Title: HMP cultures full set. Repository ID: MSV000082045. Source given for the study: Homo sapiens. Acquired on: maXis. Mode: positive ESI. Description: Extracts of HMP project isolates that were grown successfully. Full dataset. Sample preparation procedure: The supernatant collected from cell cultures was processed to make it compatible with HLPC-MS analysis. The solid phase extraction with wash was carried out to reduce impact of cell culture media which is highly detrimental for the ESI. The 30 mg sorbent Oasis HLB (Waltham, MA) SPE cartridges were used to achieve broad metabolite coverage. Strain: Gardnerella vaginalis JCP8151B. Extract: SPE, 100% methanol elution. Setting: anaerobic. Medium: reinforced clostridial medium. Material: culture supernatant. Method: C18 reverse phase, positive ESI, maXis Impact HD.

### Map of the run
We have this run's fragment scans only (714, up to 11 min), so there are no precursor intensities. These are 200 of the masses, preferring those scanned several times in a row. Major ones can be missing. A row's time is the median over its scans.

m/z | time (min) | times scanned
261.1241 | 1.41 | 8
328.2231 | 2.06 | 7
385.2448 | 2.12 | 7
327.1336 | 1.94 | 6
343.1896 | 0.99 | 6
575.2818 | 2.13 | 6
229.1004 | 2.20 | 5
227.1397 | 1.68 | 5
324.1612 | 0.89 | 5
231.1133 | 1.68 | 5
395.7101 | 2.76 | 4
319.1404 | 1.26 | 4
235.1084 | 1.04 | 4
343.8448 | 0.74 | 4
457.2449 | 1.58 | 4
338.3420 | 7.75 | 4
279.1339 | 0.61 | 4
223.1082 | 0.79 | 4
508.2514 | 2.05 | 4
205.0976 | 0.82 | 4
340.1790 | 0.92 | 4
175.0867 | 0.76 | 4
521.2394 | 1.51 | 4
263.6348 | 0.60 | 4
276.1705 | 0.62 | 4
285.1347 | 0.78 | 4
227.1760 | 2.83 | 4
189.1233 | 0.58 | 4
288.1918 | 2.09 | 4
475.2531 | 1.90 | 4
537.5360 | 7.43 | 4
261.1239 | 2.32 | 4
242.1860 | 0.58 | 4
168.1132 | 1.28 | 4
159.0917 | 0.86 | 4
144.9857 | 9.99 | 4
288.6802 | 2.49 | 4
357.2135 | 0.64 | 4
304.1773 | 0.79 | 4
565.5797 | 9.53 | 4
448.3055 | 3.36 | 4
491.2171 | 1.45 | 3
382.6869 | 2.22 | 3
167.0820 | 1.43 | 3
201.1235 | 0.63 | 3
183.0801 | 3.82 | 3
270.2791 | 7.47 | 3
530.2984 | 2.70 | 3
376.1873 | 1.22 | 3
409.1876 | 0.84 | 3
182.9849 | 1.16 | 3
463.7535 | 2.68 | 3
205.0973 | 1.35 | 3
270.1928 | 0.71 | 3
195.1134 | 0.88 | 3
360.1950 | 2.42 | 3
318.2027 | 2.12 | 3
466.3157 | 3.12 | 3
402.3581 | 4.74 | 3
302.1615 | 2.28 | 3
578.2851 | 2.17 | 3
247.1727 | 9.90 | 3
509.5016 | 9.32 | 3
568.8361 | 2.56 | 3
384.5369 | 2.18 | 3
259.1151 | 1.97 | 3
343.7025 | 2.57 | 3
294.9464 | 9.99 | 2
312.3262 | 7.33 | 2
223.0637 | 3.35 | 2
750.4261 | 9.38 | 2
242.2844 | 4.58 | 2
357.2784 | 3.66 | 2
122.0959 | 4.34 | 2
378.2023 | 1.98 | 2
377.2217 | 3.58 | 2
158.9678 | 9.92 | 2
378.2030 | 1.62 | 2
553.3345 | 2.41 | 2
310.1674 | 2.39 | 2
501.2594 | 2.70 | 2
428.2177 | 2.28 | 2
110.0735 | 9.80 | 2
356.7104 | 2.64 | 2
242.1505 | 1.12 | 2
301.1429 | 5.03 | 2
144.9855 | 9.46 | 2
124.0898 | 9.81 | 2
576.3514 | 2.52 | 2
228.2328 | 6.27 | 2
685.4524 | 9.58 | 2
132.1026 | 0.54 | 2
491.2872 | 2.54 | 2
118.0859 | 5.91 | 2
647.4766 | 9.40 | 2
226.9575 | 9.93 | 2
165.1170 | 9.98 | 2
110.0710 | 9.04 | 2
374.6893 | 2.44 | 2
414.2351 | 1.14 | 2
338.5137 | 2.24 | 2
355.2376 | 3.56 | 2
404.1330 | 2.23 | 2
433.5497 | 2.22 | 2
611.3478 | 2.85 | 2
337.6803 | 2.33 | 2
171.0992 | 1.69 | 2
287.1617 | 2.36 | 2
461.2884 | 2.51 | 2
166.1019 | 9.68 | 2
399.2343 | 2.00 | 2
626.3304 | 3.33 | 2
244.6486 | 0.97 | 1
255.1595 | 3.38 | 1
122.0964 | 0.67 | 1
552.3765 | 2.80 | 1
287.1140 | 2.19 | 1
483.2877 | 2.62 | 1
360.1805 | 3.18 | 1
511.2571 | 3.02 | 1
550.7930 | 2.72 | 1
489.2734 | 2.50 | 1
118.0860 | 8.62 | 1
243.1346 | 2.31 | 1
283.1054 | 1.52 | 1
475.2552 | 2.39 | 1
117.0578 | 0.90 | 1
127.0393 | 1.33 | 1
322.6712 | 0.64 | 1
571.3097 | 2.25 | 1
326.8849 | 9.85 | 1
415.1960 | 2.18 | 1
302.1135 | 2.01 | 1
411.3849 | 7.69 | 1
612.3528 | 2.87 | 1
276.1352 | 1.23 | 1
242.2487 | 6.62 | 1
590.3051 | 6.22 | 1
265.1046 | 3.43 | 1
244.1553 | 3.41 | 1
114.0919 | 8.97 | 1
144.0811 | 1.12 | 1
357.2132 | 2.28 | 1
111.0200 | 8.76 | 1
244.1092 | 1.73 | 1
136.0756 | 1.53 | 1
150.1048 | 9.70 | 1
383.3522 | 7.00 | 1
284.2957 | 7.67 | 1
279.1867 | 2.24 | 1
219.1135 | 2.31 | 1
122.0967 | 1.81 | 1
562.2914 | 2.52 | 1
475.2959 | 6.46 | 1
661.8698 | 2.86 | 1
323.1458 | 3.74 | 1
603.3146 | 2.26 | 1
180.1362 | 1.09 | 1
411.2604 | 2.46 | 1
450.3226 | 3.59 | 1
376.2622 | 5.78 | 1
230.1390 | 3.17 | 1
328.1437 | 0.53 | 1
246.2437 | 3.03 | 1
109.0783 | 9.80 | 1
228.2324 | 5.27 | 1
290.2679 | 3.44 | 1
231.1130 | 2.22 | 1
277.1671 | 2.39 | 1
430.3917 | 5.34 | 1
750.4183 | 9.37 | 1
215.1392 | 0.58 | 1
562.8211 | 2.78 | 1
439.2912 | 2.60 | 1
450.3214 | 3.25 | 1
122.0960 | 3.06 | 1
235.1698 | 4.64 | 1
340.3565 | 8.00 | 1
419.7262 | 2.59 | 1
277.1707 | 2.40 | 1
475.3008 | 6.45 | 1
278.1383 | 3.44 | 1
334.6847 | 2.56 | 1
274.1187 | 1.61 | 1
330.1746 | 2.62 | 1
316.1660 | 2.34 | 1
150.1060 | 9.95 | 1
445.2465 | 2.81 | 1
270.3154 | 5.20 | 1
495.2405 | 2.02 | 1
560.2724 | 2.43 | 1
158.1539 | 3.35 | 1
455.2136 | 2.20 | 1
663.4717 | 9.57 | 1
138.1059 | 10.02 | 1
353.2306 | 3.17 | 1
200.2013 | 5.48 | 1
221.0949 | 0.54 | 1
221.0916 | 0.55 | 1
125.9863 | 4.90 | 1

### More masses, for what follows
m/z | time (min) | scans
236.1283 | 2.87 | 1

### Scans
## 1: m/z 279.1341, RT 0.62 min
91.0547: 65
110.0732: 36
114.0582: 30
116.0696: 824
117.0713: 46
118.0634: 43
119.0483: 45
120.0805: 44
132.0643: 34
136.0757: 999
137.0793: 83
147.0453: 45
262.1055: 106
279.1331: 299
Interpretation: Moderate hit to tyrosyl-proline, NC(Cc1ccc(O)cc1)C(=O)N1CCCC1C(=O)O; C14H18N2O4 as [M+H]+. The formula is firmer than the structure. (Carboxylic acids and derivatives).
Peak assignments: 279.1331 C14H19N2O4+ precursor; 262.1055 C14H16NO4+; 136.0757 C8H10NO+; 119.0483 C8H7O+; 116.0696 C5H10NO2+; 91.0547 C7H7+

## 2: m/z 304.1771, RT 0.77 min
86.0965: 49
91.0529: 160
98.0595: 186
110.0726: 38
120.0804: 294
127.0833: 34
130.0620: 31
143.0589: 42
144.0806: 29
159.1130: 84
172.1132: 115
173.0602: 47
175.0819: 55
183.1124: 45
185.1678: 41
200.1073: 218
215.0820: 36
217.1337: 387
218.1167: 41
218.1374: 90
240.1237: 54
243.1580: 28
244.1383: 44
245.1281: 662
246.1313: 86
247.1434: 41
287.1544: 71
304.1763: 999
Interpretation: Likely N=C(N)NCCCC1NC(=O)C(Cc2ccccc2)NC1=O or a close isomer (C15H21N5O2, [M+H]+). Estimated probability 0.76.
Peak assignments: 304.1763 C15H22N5O2+ precursor; 247.1434 C14H19N2O2+; 245.1281 C14H17N2O2+; 243.1580 C14H19N4+; 240.1237 C13H14N5+; 218.1167 C13H16NO2+; 217.1337 C13H17N2O+; 215.0820 C12H11N2O2+; 200.1073 C13H14NO+; 183.1124 C9H15N2O2+; 173.0602 C11H9O2+; 159.1130 C7H15N2O2+; 144.0806 C10H10N+; 143.0589 C9H7N2+; 98.0595 C5H8NO+; 91.0529 C7H7+; 86.0965 C5H12N+

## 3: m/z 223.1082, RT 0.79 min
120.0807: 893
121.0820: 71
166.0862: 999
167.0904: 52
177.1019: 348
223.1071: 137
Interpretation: Glycyl-L-phenylalanine, C11H14N2O3, [M+H]+, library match (level 2). SMILES c1cccc(CC(NC(=O)CN)C(=O)O)c1.
Peak assignments: 223.1071 C11H15N2O3+ precursor; 177.1019 C10H13N2O+; 166.0862 C9H12NO2+ from *NC(Cc1ccccc1)C(=O)O

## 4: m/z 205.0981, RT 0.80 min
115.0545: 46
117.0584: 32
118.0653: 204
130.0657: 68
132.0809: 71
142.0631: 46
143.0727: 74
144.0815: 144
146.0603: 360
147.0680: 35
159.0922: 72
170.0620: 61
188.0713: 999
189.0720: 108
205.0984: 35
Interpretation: [M+H]+ of Tryptophan (C11H12N2O2); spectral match. [nH]1cc(CC(N)C(=O)O)c2ccccc12 The spectrum does not separate it from O=C(O)CNCc1c[nH]c2ccccc12. Belongs to Organoheterocyclic compounds / Indoles and derivatives.
Peak assignments: 205.0984 C11H13N2O2+ precursor; 188.0713 C11H10NO2+; 159.0922 C10H11N2+; 146.0603 C9H8NO+; 144.0815 C10H10N+; 132.0809 C9H10N+; 130.0657 C9H8N+; 118.0653 C8H8N+; 115.0545 C9H7+

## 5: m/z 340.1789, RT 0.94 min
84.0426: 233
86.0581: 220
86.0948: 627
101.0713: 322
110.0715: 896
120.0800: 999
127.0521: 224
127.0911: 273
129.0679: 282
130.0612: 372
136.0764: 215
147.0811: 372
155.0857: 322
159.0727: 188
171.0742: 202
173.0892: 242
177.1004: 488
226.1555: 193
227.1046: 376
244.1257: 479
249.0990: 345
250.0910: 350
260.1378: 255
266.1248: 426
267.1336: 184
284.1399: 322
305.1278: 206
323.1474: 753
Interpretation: [M+H]+ of C18H21N5O2; a weak lead is Alogliptin, Cn1c(=O)cc(N2CCCC(N)C2)n(Cc2ccccc2C#N)c1=O or something close to it. A better scan would help confirm this. Estimated probability 0.60.
Peak assignments: 323.1474 C18H19N4O2+; 284.1399 C16H18N3O2+; 260.1378 C14H18N3O2+; 249.0990 C14H11N5+•; 171.0742 C5H9N5O2+•; 155.0857 C12H11+; 147.0811 C10H11O+; 136.0764 C8H10NO+; 130.0612 C4H8N3O2+; 110.0715 C5H8N3+; 101.0713 C4H9N2O+
Candidates for C18H21N5O2 [M+H]+, with the chance of each: Alogliptin, Cn1c(=O)cc(N2CCCC(N)C2)n(Cc2ccccc2C#N)c1=O: 0.31; something else: 0.69

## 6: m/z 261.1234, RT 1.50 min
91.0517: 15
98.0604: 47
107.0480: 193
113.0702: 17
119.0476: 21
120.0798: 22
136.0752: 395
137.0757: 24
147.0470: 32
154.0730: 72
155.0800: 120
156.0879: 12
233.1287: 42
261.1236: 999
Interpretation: [M+H]+ of C14H16N2O3. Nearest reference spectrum cyclo(tyrosyl-prolyl), O=C1C(Cc2ccc(O)cc2)N=C(O)C2CCCN12; the fit is partial, so an isomer is as likely.
Peak assignments: 261.1236 C14H17N2O3+ precursor; 233.1287 C13H17N2O2+; 155.0800 C7H11N2O2+; 154.0730 C7H10N2O2+•; 136.0752 C8H10NO+; 119.0476 C8H7O+; 113.0702 C5H9N2O+; 107.0480 C7H7O+; 98.0604 C5H8NO+

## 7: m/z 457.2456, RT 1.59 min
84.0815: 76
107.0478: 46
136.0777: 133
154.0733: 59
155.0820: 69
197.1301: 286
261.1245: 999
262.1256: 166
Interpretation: [M+H]+ of C24H32N4O5; a weak lead is Mabetailiamide, CC(C)C1NC(=O)C2CCCN2C(=O)C(Cc2ccc(O)cc2)NC(=O)C2CCCN2C1=O or something close to it. Estimated probability 0.58. Likely class: Carboxylic acids and derivatives.
Peak assignments: 155.0820 C7H11N2O2+; 84.0815 C5H10N+

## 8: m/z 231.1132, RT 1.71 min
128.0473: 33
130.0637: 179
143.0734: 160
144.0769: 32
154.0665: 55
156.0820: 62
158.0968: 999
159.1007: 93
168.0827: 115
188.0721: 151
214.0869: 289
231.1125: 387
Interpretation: Neutral formula C13H14N2O2 ([M+H]+); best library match Tetrahydroharman-3-carboxylic acid, SMILES CC1NC(C(=O)O)Cc2c1[nH]c1ccccc21.
Peak assignments: 231.1125 C13H15N2O2+ precursor; 214.0869 C13H12NO2+; 158.0968 C11H12N+; 143.0734 C10H9N+•; 130.0637 C9H8N+ indolylmethyl (quinolinium)

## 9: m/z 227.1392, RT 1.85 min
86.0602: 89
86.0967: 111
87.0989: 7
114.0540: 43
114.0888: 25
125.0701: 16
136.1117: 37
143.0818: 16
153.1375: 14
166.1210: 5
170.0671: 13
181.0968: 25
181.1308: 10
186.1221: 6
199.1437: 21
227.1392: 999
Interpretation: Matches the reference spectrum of cyclo(L-Leu-L-4-Hyp). Formula C11H18N2O3, ion [M+H]+, structure CC(C)CC1NC(=O)C2CC(O)CN2C1=O. Stereochemistry is not determined.
Peak assignments: 227.1392 C11H19N2O3+ precursor; 199.1437 C10H19N2O2+; 153.1375 C9H17N2+; 143.0818 C6H11N2O2+; 136.1117 C9H14N+; 114.0540 C5H8NO2+; 86.0967 C5H12N+; 86.0602 C4H8NO+

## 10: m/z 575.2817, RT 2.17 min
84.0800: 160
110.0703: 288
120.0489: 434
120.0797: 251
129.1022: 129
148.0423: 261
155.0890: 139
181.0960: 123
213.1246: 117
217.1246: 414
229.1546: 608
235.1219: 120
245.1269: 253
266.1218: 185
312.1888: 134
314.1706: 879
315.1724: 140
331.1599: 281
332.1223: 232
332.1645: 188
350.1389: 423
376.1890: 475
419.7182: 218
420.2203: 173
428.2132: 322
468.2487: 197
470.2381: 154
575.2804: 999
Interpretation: [M+H]+ of C27H38N6O8; a weak lead is NC(=O)CCC(NC(=O)C1CCCN1C(=O)C1CCCN1C(=O)C(N)Cc1ccccc1)C(=O)NC(CO)C(=O)O or something close to it. Estimated probability 0.69. Likely class: Polypeptides. A better scan would help confirm this.
Peak assignments: 575.2804 C27H39N6O8+ precursor; 470.2381 C24H32N5O5+; 468.2487 C26H34N3O5+; 428.2132 C18H30N5O7+; 376.1890 C24H26NO3+; 350.1389 C21H20NO4+; 332.1645 C22H22NO2+; 332.1223 C16H18N3O5+; 331.1599 C13H23N4O6+; 314.1706 C14H24N3O5+; 266.1218 C10H20NO7+; 245.1269 C14H17N2O2+; 235.1219 C16H15N2+; 229.1546 C11H21N2O3+; 213.1246 C13H15N3+•; 181.0960 C9H13N2O2+; 129.1022 C6H13N2O+; 110.0703 C5H8N3+; 84.0800 C5H10N+

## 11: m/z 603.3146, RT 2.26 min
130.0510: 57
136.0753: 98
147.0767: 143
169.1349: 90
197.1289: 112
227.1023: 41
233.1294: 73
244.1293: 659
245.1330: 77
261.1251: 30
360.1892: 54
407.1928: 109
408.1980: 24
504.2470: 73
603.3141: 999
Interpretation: Likely CC(C)C(N)C(=O)N1CCCC1C(=O)NC(Cc1ccc(O)cc1)C(=O)N1CCCC1C(=O)NC(CCC(N)=O)C(=O)O or a close isomer (C29H42N6O8, [M+H]+). Estimated probability 0.77.
Peak assignments: 603.3141 C29H43N6O8+ precursor; 244.1293 C10H18N3O4+; 233.1294 C13H17N2O2+; 197.1289 C10H17N2O2+; 147.0767 C5H11N2O3+; 136.0753 C8H10NO+

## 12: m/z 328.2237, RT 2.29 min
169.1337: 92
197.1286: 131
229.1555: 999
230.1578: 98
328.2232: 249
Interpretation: Ion C16H30N3O4+, likely [M+H]+ of C16H29N3O4; structure open. Estimated probability 0.99. Likely class: Carboxylic acids and derivatives.
Peak assignments: 328.2232 C16H30N3O4+ precursor; 229.1555 C11H21N2O3+; 197.1286 C10H17N2O2+; 169.1337 C9H17N2O+
Candidates for C16H29N3O4 [M+H]+, with the chance of each: Diprotin B, CC(C)CC(NC(=O)C1CCCN1C(=O)C(N)C(C)C)C(=O)O: 0.50; CCC(C)C(NC(=O)C1CCCN1C(=O)C(N)C(C)C)C(=O)O: 0.31; something else: 0.19

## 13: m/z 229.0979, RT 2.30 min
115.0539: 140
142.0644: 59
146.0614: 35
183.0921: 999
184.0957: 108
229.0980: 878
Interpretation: [M+H]+ of C13H12N2O2, probably CC1=NC(C(=O)O)Cc2c1[nH]c1ccccc21. Estimated probability 0.72.
Peak assignments: 229.0980 C13H13N2O2+ precursor; 183.0921 C12H11N2+; 142.0644 C10H8N+; 115.0539 C9H7+
Candidates for C13H12N2O2 [M+H]+, with the chance of each: CC1=NC(C(=O)O)Cc2c1[nH]c1ccccc21: 0.72; something else: 0.28

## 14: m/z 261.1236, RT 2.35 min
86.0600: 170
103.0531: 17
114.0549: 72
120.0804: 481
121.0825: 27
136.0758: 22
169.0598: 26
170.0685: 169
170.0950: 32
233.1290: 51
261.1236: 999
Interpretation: Tentative: cyclo(Phe-4-Hyp) (C14H16N2O3, [M+H]+), O=C1NC(Cc2ccccc2)C(=O)N2CC(O)CC12, or a close isomer.
Peak assignments: 261.1236 C14H17N2O3+ precursor; 233.1290 C13H17N2O2+; 170.0685 C7H10N2O3+•; 114.0549 C5H8NO2+; 103.0531 C8H7+

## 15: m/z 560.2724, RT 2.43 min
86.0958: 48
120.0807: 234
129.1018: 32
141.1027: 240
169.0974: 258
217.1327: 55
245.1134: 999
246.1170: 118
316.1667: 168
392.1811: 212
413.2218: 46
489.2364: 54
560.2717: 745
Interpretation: Likely CC(N)C(=O)N1CCCC1C(=O)NC(Cc1ccccc1)C(=O)N1CCCC1C(=O)NC(CCC(=O)O)C(=O)O or a close isomer (C27H37N5O8, [M+H]+). Estimated probability 0.77.
Peak assignments: 560.2717 C27H38N5O8+ precursor; 392.1811 C19H26N3O6+; 245.1134 C10H17N2O5+; 217.1327 C13H17N2O+; 169.0974 C8H13N2O2+; 141.1027 C7H13N2O+; 86.0958 C5H12N+

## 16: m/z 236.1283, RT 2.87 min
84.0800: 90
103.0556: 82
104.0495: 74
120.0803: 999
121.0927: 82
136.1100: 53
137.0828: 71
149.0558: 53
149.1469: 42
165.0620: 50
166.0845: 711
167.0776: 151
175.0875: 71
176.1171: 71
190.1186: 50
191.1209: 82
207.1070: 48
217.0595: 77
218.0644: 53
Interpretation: Phe-C4:0, CCCC(=O)NC(Cc1ccccc1)C(=O)O or a close isomer (C13H17NO3, [M+H]+). Estimated probability 0.92. Likely class: Carboxylic acids and derivatives. A better scan would help confirm this.
Peak assignments: 166.0845 C9H12NO2+; 104.0495 C7H6N+; 84.0800 C5H10N+
Candidates for C13H17NO3 [M+H]+, with the chance of each: Phe-C4:0, CCCC(=O)NC(Cc1ccccc1)C(=O)O: 0.20; 2-(2-methylpropanoylamino)-3-phenylpropanoic acid, CC(C)C(=O)NC(Cc1ccccc1)C(=O)O: 0.07; something else: 0.73

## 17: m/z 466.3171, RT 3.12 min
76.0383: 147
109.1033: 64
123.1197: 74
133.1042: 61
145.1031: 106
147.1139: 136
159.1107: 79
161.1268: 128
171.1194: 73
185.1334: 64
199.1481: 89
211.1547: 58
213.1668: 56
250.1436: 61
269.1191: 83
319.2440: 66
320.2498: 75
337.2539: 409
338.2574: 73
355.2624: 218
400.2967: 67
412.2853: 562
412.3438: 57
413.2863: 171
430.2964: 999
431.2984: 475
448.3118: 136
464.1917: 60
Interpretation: Formula C26H43NO6, ion [M+H]+. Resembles glycohyocholic acid (C(CC(C)C1CCC2C3C(O)C(O)C4CC(O)CCC4(C)C3CCC12C)C(=O)NCC(=O)O) but not peak for peak; possibly an isomer. (Lipids and lipid-like molecules > Steroids and steroid derivatives).
Peak assignments: 430.2964 C26H40NO4+; 412.2853 C26H38NO3+; 355.2624 C24H35O2+; 337.2539 C24H33O+; 76.0383 C2H6NO2+

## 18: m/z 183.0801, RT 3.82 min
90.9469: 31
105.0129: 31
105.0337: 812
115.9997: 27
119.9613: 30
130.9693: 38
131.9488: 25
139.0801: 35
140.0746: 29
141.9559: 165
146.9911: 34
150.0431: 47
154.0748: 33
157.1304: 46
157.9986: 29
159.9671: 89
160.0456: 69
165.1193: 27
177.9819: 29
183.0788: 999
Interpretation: [M+H]+ of C13H10O, probably Benzophenone, O=C(c1ccccc1)c1ccccc1. Estimated probability 0.88. Likely class: Benzene and substituted derivatives.
Peak assignments: 183.0788 C13H11O+ precursor; 105.0337 C7H5O+ benzoyl
Candidates for C13H10O [M+H]+, with the chance of each: Benzophenone, O=C(c1ccccc1)c1ccccc1: 0.88; something else: 0.12

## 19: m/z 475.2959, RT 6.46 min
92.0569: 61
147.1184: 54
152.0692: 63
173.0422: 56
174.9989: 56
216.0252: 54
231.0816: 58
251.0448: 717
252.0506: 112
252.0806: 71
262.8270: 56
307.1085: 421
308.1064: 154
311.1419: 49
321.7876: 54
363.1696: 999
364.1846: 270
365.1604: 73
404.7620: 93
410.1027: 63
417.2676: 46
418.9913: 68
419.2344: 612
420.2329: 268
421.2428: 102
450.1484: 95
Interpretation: [M+H]+ of C28H43O4P; best candidate, uncertain: bis(2,4-ditert-butylphenyl) hydrogen phosphate, CC(C)(C)c1ccc(OP(=O)(O)Oc2ccc(C(C)(C)C)cc2C(C)(C)C)c(C(C)(C)C)c1. A better scan would help confirm this. Estimated probability 0.53.
Peak assignments: 419.2344 C24H36O4P+; 363.1696 C20H28O4P+; 311.1419 C16H24O4P+; 307.1085 C16H20O4P+; 251.0448 C12H12O4P+; 231.0816 C17H11O+
Candidates for C28H43O4P [M+H]+, with the chance of each: bis(2,4-ditert-butylphenyl) hydrogen phosphate, CC(C)(C)c1ccc(OP(=O)(O)Oc2ccc(C(C)(C)C)cc2C(C)(C)C)c(C(C)(C)C)c1: 0.53; bis(3,5-ditert-butylphenyl) hydrogen phosphate, CC(C)(C)c1cc(OP(=O)(O)Oc2cc(C(C)(C)C)cc(C(C)(C)C)c2)cc(C(C)(C)C)c1: 0.03; something else: 0.44

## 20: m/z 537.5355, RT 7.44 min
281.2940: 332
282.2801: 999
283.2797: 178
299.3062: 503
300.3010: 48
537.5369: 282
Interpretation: [M+H]+ of C34H68N2O2; a weak lead is N-[2-(hexadecanoylamino)ethyl]hexadecanamide, CCCCCCCCCCCCCCCC(=O)NCCNC(=O)CCCCCCCCCCCCCCC or something close to it. Estimated probability 0.67. Likely class: Fatty Acyls.
Peak assignments: 537.5369 C34H69N2O2+ precursor; 299.3062 C18H39N2O+; 282.2801 C18H36NO+; 281.2940 C18H37N2+

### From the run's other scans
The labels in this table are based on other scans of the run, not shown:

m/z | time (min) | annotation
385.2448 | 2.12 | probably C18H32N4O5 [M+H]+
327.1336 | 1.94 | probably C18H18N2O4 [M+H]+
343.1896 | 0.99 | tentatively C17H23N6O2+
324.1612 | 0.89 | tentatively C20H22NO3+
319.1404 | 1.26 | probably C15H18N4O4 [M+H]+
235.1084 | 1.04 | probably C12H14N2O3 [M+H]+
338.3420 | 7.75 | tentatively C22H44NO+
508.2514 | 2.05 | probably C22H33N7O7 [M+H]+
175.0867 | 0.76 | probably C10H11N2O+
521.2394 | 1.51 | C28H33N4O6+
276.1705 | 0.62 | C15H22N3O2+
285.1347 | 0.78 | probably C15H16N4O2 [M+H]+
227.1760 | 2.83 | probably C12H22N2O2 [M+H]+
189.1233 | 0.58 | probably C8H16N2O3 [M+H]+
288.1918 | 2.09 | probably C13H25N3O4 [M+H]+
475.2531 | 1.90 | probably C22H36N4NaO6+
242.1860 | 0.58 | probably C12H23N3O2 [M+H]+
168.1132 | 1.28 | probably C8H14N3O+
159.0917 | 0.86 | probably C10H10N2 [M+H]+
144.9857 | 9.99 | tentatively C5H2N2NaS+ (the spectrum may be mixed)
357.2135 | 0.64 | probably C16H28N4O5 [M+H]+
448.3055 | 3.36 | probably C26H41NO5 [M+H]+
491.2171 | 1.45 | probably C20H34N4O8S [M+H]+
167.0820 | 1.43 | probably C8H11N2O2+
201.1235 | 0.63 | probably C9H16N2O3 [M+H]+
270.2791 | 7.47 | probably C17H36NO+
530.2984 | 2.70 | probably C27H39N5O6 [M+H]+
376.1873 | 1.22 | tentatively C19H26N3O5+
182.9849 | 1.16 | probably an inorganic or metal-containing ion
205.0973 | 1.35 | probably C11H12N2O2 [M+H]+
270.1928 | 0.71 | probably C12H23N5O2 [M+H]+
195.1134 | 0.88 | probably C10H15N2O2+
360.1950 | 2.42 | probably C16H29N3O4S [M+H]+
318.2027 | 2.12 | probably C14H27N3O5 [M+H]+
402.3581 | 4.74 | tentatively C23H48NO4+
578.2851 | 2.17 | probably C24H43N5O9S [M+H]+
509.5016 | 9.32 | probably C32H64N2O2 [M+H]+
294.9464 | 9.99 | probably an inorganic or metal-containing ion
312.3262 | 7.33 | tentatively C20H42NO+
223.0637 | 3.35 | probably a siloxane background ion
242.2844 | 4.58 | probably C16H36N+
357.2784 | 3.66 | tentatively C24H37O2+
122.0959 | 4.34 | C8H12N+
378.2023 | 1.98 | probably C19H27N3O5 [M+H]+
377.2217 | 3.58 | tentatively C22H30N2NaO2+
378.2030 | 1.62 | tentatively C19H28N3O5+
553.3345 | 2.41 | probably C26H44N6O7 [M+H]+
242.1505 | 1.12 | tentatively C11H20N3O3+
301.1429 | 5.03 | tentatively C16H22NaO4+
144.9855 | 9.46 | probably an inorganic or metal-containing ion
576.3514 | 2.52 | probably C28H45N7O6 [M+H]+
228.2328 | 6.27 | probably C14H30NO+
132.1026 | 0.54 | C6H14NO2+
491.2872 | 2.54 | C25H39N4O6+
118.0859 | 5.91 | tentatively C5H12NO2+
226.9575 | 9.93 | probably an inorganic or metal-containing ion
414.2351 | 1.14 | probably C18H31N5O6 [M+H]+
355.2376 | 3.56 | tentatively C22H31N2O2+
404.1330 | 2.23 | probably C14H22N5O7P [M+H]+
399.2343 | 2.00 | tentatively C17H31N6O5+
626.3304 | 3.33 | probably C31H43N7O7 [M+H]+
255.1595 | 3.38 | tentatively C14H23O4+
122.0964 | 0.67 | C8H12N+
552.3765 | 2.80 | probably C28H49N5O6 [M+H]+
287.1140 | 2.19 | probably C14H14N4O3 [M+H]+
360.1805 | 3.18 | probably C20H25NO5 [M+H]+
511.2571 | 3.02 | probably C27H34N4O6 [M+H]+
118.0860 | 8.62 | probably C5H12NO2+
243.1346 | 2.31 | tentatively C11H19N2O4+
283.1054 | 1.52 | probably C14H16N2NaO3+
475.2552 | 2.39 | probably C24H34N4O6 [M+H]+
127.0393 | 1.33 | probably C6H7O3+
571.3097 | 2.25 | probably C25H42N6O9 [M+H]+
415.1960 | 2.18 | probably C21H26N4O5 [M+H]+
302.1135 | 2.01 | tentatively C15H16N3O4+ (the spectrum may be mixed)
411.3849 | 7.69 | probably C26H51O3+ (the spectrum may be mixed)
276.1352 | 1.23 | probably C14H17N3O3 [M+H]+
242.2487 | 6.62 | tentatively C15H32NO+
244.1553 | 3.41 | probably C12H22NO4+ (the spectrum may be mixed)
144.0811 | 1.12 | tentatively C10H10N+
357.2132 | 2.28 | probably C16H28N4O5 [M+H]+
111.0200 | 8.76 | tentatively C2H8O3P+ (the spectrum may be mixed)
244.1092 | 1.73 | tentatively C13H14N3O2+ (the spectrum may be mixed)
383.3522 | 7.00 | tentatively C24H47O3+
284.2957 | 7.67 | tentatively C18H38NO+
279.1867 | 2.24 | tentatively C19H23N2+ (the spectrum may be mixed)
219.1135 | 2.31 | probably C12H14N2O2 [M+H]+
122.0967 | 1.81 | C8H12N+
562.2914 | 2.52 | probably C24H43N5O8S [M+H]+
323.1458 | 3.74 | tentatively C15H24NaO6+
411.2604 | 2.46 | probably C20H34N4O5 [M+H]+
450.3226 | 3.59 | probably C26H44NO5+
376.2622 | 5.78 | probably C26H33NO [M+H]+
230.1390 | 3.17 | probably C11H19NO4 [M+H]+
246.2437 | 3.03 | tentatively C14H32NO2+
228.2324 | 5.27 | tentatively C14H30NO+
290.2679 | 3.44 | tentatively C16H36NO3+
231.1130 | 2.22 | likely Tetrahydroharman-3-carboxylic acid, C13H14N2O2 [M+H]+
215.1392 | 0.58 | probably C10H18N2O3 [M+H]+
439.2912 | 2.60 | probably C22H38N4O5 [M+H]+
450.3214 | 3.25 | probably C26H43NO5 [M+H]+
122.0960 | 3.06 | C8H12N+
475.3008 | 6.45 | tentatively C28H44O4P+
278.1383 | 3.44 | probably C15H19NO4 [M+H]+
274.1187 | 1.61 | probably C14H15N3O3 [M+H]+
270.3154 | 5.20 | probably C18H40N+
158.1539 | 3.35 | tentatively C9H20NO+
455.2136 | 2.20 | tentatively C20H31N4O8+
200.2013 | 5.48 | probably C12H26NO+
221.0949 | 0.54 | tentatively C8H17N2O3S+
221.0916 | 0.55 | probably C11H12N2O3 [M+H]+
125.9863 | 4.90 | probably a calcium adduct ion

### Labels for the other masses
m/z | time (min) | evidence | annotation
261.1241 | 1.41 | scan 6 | tentatively cyclo(tyrosyl-prolyl) or an isomer, C14H16N2O3 [M+H]+
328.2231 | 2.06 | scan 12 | probably C16H29N3O4 [M+H]+
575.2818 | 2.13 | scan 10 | tentatively NC(=O)CCC(NC(=O)C1CCCN1C(=O)C1CCCN1C(=O)C(N)Cc1ccccc1)C(=O)NC(CO)C(=O)O or an isomer, C27H38N6O8 [M+H]+
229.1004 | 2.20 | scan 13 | likely CC1=NC(C(=O)O)Cc2c1[nH]c1ccccc21, C13H12N2O2 [M+H]+
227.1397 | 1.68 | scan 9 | putatively cyclo(L-Leu-L-4-Hyp) or an isomer, C11H18N2O3 [M+H]+
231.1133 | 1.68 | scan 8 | putatively Tetrahydroharman-3-carboxylic acid, C13H14N2O2 [M+H]+
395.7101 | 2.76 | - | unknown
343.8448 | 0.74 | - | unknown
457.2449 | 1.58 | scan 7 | tentatively Mabetailiamide or an isomer, C24H32N4O5 [M+H]+
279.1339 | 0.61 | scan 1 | tentatively tyrosyl-proline or an isomer, C14H18N2O4 [M+H]+
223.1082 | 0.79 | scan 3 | putatively Glycyl-L-phenylalanine, C11H14N2O3 [M+H]+
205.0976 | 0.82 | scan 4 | putatively Tryptophan or an isomer, C11H12N2O2 [M+H]+
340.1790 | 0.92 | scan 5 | tentatively Alogliptin or an isomer, C18H21N5O2 [M+H]+
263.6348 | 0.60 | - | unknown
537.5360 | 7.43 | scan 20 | tentatively N-[2-(hexadecanoylamino)ethyl]hexadecanamide or an isomer, C34H68N2O2 [M+H]+, usually a lab contaminant
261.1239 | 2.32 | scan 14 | tentatively cyclo(Phe-4-Hyp) or an isomer, C14H16N2O3 [M+H]+
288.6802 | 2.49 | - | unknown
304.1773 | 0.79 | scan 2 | likely N=C(N)NCCCC1NC(=O)C(Cc2ccccc2)NC1=O or an isomer, C15H21N5O2 [M+H]+
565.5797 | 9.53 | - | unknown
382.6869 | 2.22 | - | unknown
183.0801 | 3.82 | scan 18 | likely Benzophenone, C13H10O [M+H]+, usually a lab contaminant
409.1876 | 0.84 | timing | probably [2M+H]+ of the molecule that gives 205.0976 (putatively Tryptophan or an isomer)
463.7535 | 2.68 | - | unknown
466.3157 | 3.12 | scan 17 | tentatively glycohyocholic acid or an isomer, C26H43NO6 [M+H]+
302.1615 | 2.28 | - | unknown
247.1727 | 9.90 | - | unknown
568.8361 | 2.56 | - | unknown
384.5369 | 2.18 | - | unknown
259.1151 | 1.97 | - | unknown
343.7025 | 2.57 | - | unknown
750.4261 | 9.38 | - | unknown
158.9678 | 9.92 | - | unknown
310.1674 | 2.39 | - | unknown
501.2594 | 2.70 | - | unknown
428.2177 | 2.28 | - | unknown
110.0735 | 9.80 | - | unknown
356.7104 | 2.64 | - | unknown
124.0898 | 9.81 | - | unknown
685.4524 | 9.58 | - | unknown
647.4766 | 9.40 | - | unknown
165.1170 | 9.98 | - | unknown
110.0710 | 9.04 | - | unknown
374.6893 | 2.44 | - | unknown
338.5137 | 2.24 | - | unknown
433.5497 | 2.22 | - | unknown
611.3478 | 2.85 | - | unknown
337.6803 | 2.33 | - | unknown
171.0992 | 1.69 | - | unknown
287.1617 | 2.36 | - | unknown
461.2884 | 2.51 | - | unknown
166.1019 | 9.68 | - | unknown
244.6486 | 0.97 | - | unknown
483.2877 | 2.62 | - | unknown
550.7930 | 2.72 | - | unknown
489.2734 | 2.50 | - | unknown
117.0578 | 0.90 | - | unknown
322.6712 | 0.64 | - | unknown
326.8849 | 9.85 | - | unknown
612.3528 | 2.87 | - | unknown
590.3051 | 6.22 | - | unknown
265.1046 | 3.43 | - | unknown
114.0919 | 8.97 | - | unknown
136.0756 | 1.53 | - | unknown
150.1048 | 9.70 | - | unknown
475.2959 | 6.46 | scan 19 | tentatively bis(2,4-ditert-butylphenyl) hydrogen phosphate, C28H43O4P [M+H]+, usually a lab contaminant
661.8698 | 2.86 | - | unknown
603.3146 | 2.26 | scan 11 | likely CC(C)C(N)C(=O)N1CCCC1C(=O)NC(Cc1ccc(O)cc1)C(=O)N1CCCC1C(=O)NC(CCC(N)=O)C(=O)O or an isomer, C29H42N6O8 [M+H]+
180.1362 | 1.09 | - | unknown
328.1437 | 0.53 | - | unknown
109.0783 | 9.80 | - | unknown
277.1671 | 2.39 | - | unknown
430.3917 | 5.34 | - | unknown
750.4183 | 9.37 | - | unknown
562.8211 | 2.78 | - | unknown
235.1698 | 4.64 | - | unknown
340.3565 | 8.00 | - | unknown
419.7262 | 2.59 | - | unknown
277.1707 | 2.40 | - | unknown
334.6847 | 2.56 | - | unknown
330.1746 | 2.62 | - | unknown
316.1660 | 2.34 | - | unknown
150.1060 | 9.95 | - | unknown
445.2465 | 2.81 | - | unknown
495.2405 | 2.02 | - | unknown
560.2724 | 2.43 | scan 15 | likely CC(N)C(=O)N1CCCC1C(=O)NC(Cc1ccccc1)C(=O)N1CCCC1C(=O)NC(CCC(=O)O)C(=O)O or an isomer, C27H37N5O8 [M+H]+
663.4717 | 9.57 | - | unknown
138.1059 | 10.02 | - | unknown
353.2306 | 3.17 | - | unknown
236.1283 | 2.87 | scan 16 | likely Phe-C4:0 or an isomer, C13H17NO3 [M+H]+

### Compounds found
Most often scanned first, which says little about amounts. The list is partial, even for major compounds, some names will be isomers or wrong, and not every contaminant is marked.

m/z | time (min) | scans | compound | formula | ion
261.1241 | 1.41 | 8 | tentatively cyclo(tyrosyl-prolyl) or an isomer | C14H16N2O3 | [M+H]+
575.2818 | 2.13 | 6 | tentatively NC(=O)CCC(NC(=O)C1CCCN1C(=O)C1CCCN1C(=O)C(N)Cc1ccccc1)C(=O)NC(CO)C(=O)O or an isomer | C27H38N6O8 | [M+H]+
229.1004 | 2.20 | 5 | likely CC1=NC(C(=O)O)Cc2c1[nH]c1ccccc21 | C13H12N2O2 | [M+H]+
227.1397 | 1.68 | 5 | putatively cyclo(L-Leu-L-4-Hyp) or an isomer | C11H18N2O3 | [M+H]+
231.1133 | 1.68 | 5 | putatively Tetrahydroharman-3-carboxylic acid | C13H14N2O2 | [M+H]+
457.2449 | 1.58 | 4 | tentatively Mabetailiamide or an isomer | C24H32N4O5 | [M+H]+
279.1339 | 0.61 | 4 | tentatively tyrosyl-proline or an isomer | C14H18N2O4 | [M+H]+
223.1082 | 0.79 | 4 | putatively Glycyl-L-phenylalanine | C11H14N2O3 | [M+H]+
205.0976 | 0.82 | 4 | putatively Tryptophan or an isomer | C11H12N2O2 | [M+H]+
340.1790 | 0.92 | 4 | tentatively Alogliptin or an isomer | C18H21N5O2 | [M+H]+
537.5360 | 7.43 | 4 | tentatively N-[2-(hexadecanoylamino)ethyl]hexadecanamide or an isomer, usually a lab contaminant | C34H68N2O2 | [M+H]+
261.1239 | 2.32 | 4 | tentatively cyclo(Phe-4-Hyp) or an isomer | C14H16N2O3 | [M+H]+
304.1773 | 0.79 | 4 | likely N=C(N)NCCCC1NC(=O)C(Cc2ccccc2)NC1=O or an isomer | C15H21N5O2 | [M+H]+
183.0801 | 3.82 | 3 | likely Benzophenone, usually a lab contaminant | C13H10O | [M+H]+
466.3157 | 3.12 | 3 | tentatively glycohyocholic acid or an isomer | C26H43NO6 | [M+H]+
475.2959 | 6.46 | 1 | tentatively bis(2,4-ditert-butylphenyl) hydrogen phosphate, usually a lab contaminant | C28H43O4P | [M+H]+
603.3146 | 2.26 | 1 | likely CC(C)C(N)C(=O)N1CCCC1C(=O)NC(Cc1ccc(O)cc1)C(=O)N1CCCC1C(=O)NC(CCC(N)=O)C(=O)O or an isomer | C29H42N6O8 | [M+H]+
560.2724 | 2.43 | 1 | likely CC(N)C(=O)N1CCCC1C(=O)NC(Cc1ccccc1)C(=O)N1CCCC1C(=O)NC(CCC(=O)O)C(=O)O or an isomer | C27H37N5O8 | [M+H]+
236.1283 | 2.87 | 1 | likely Phe-C4:0 or an isomer | C13H17NO3 | [M+H]+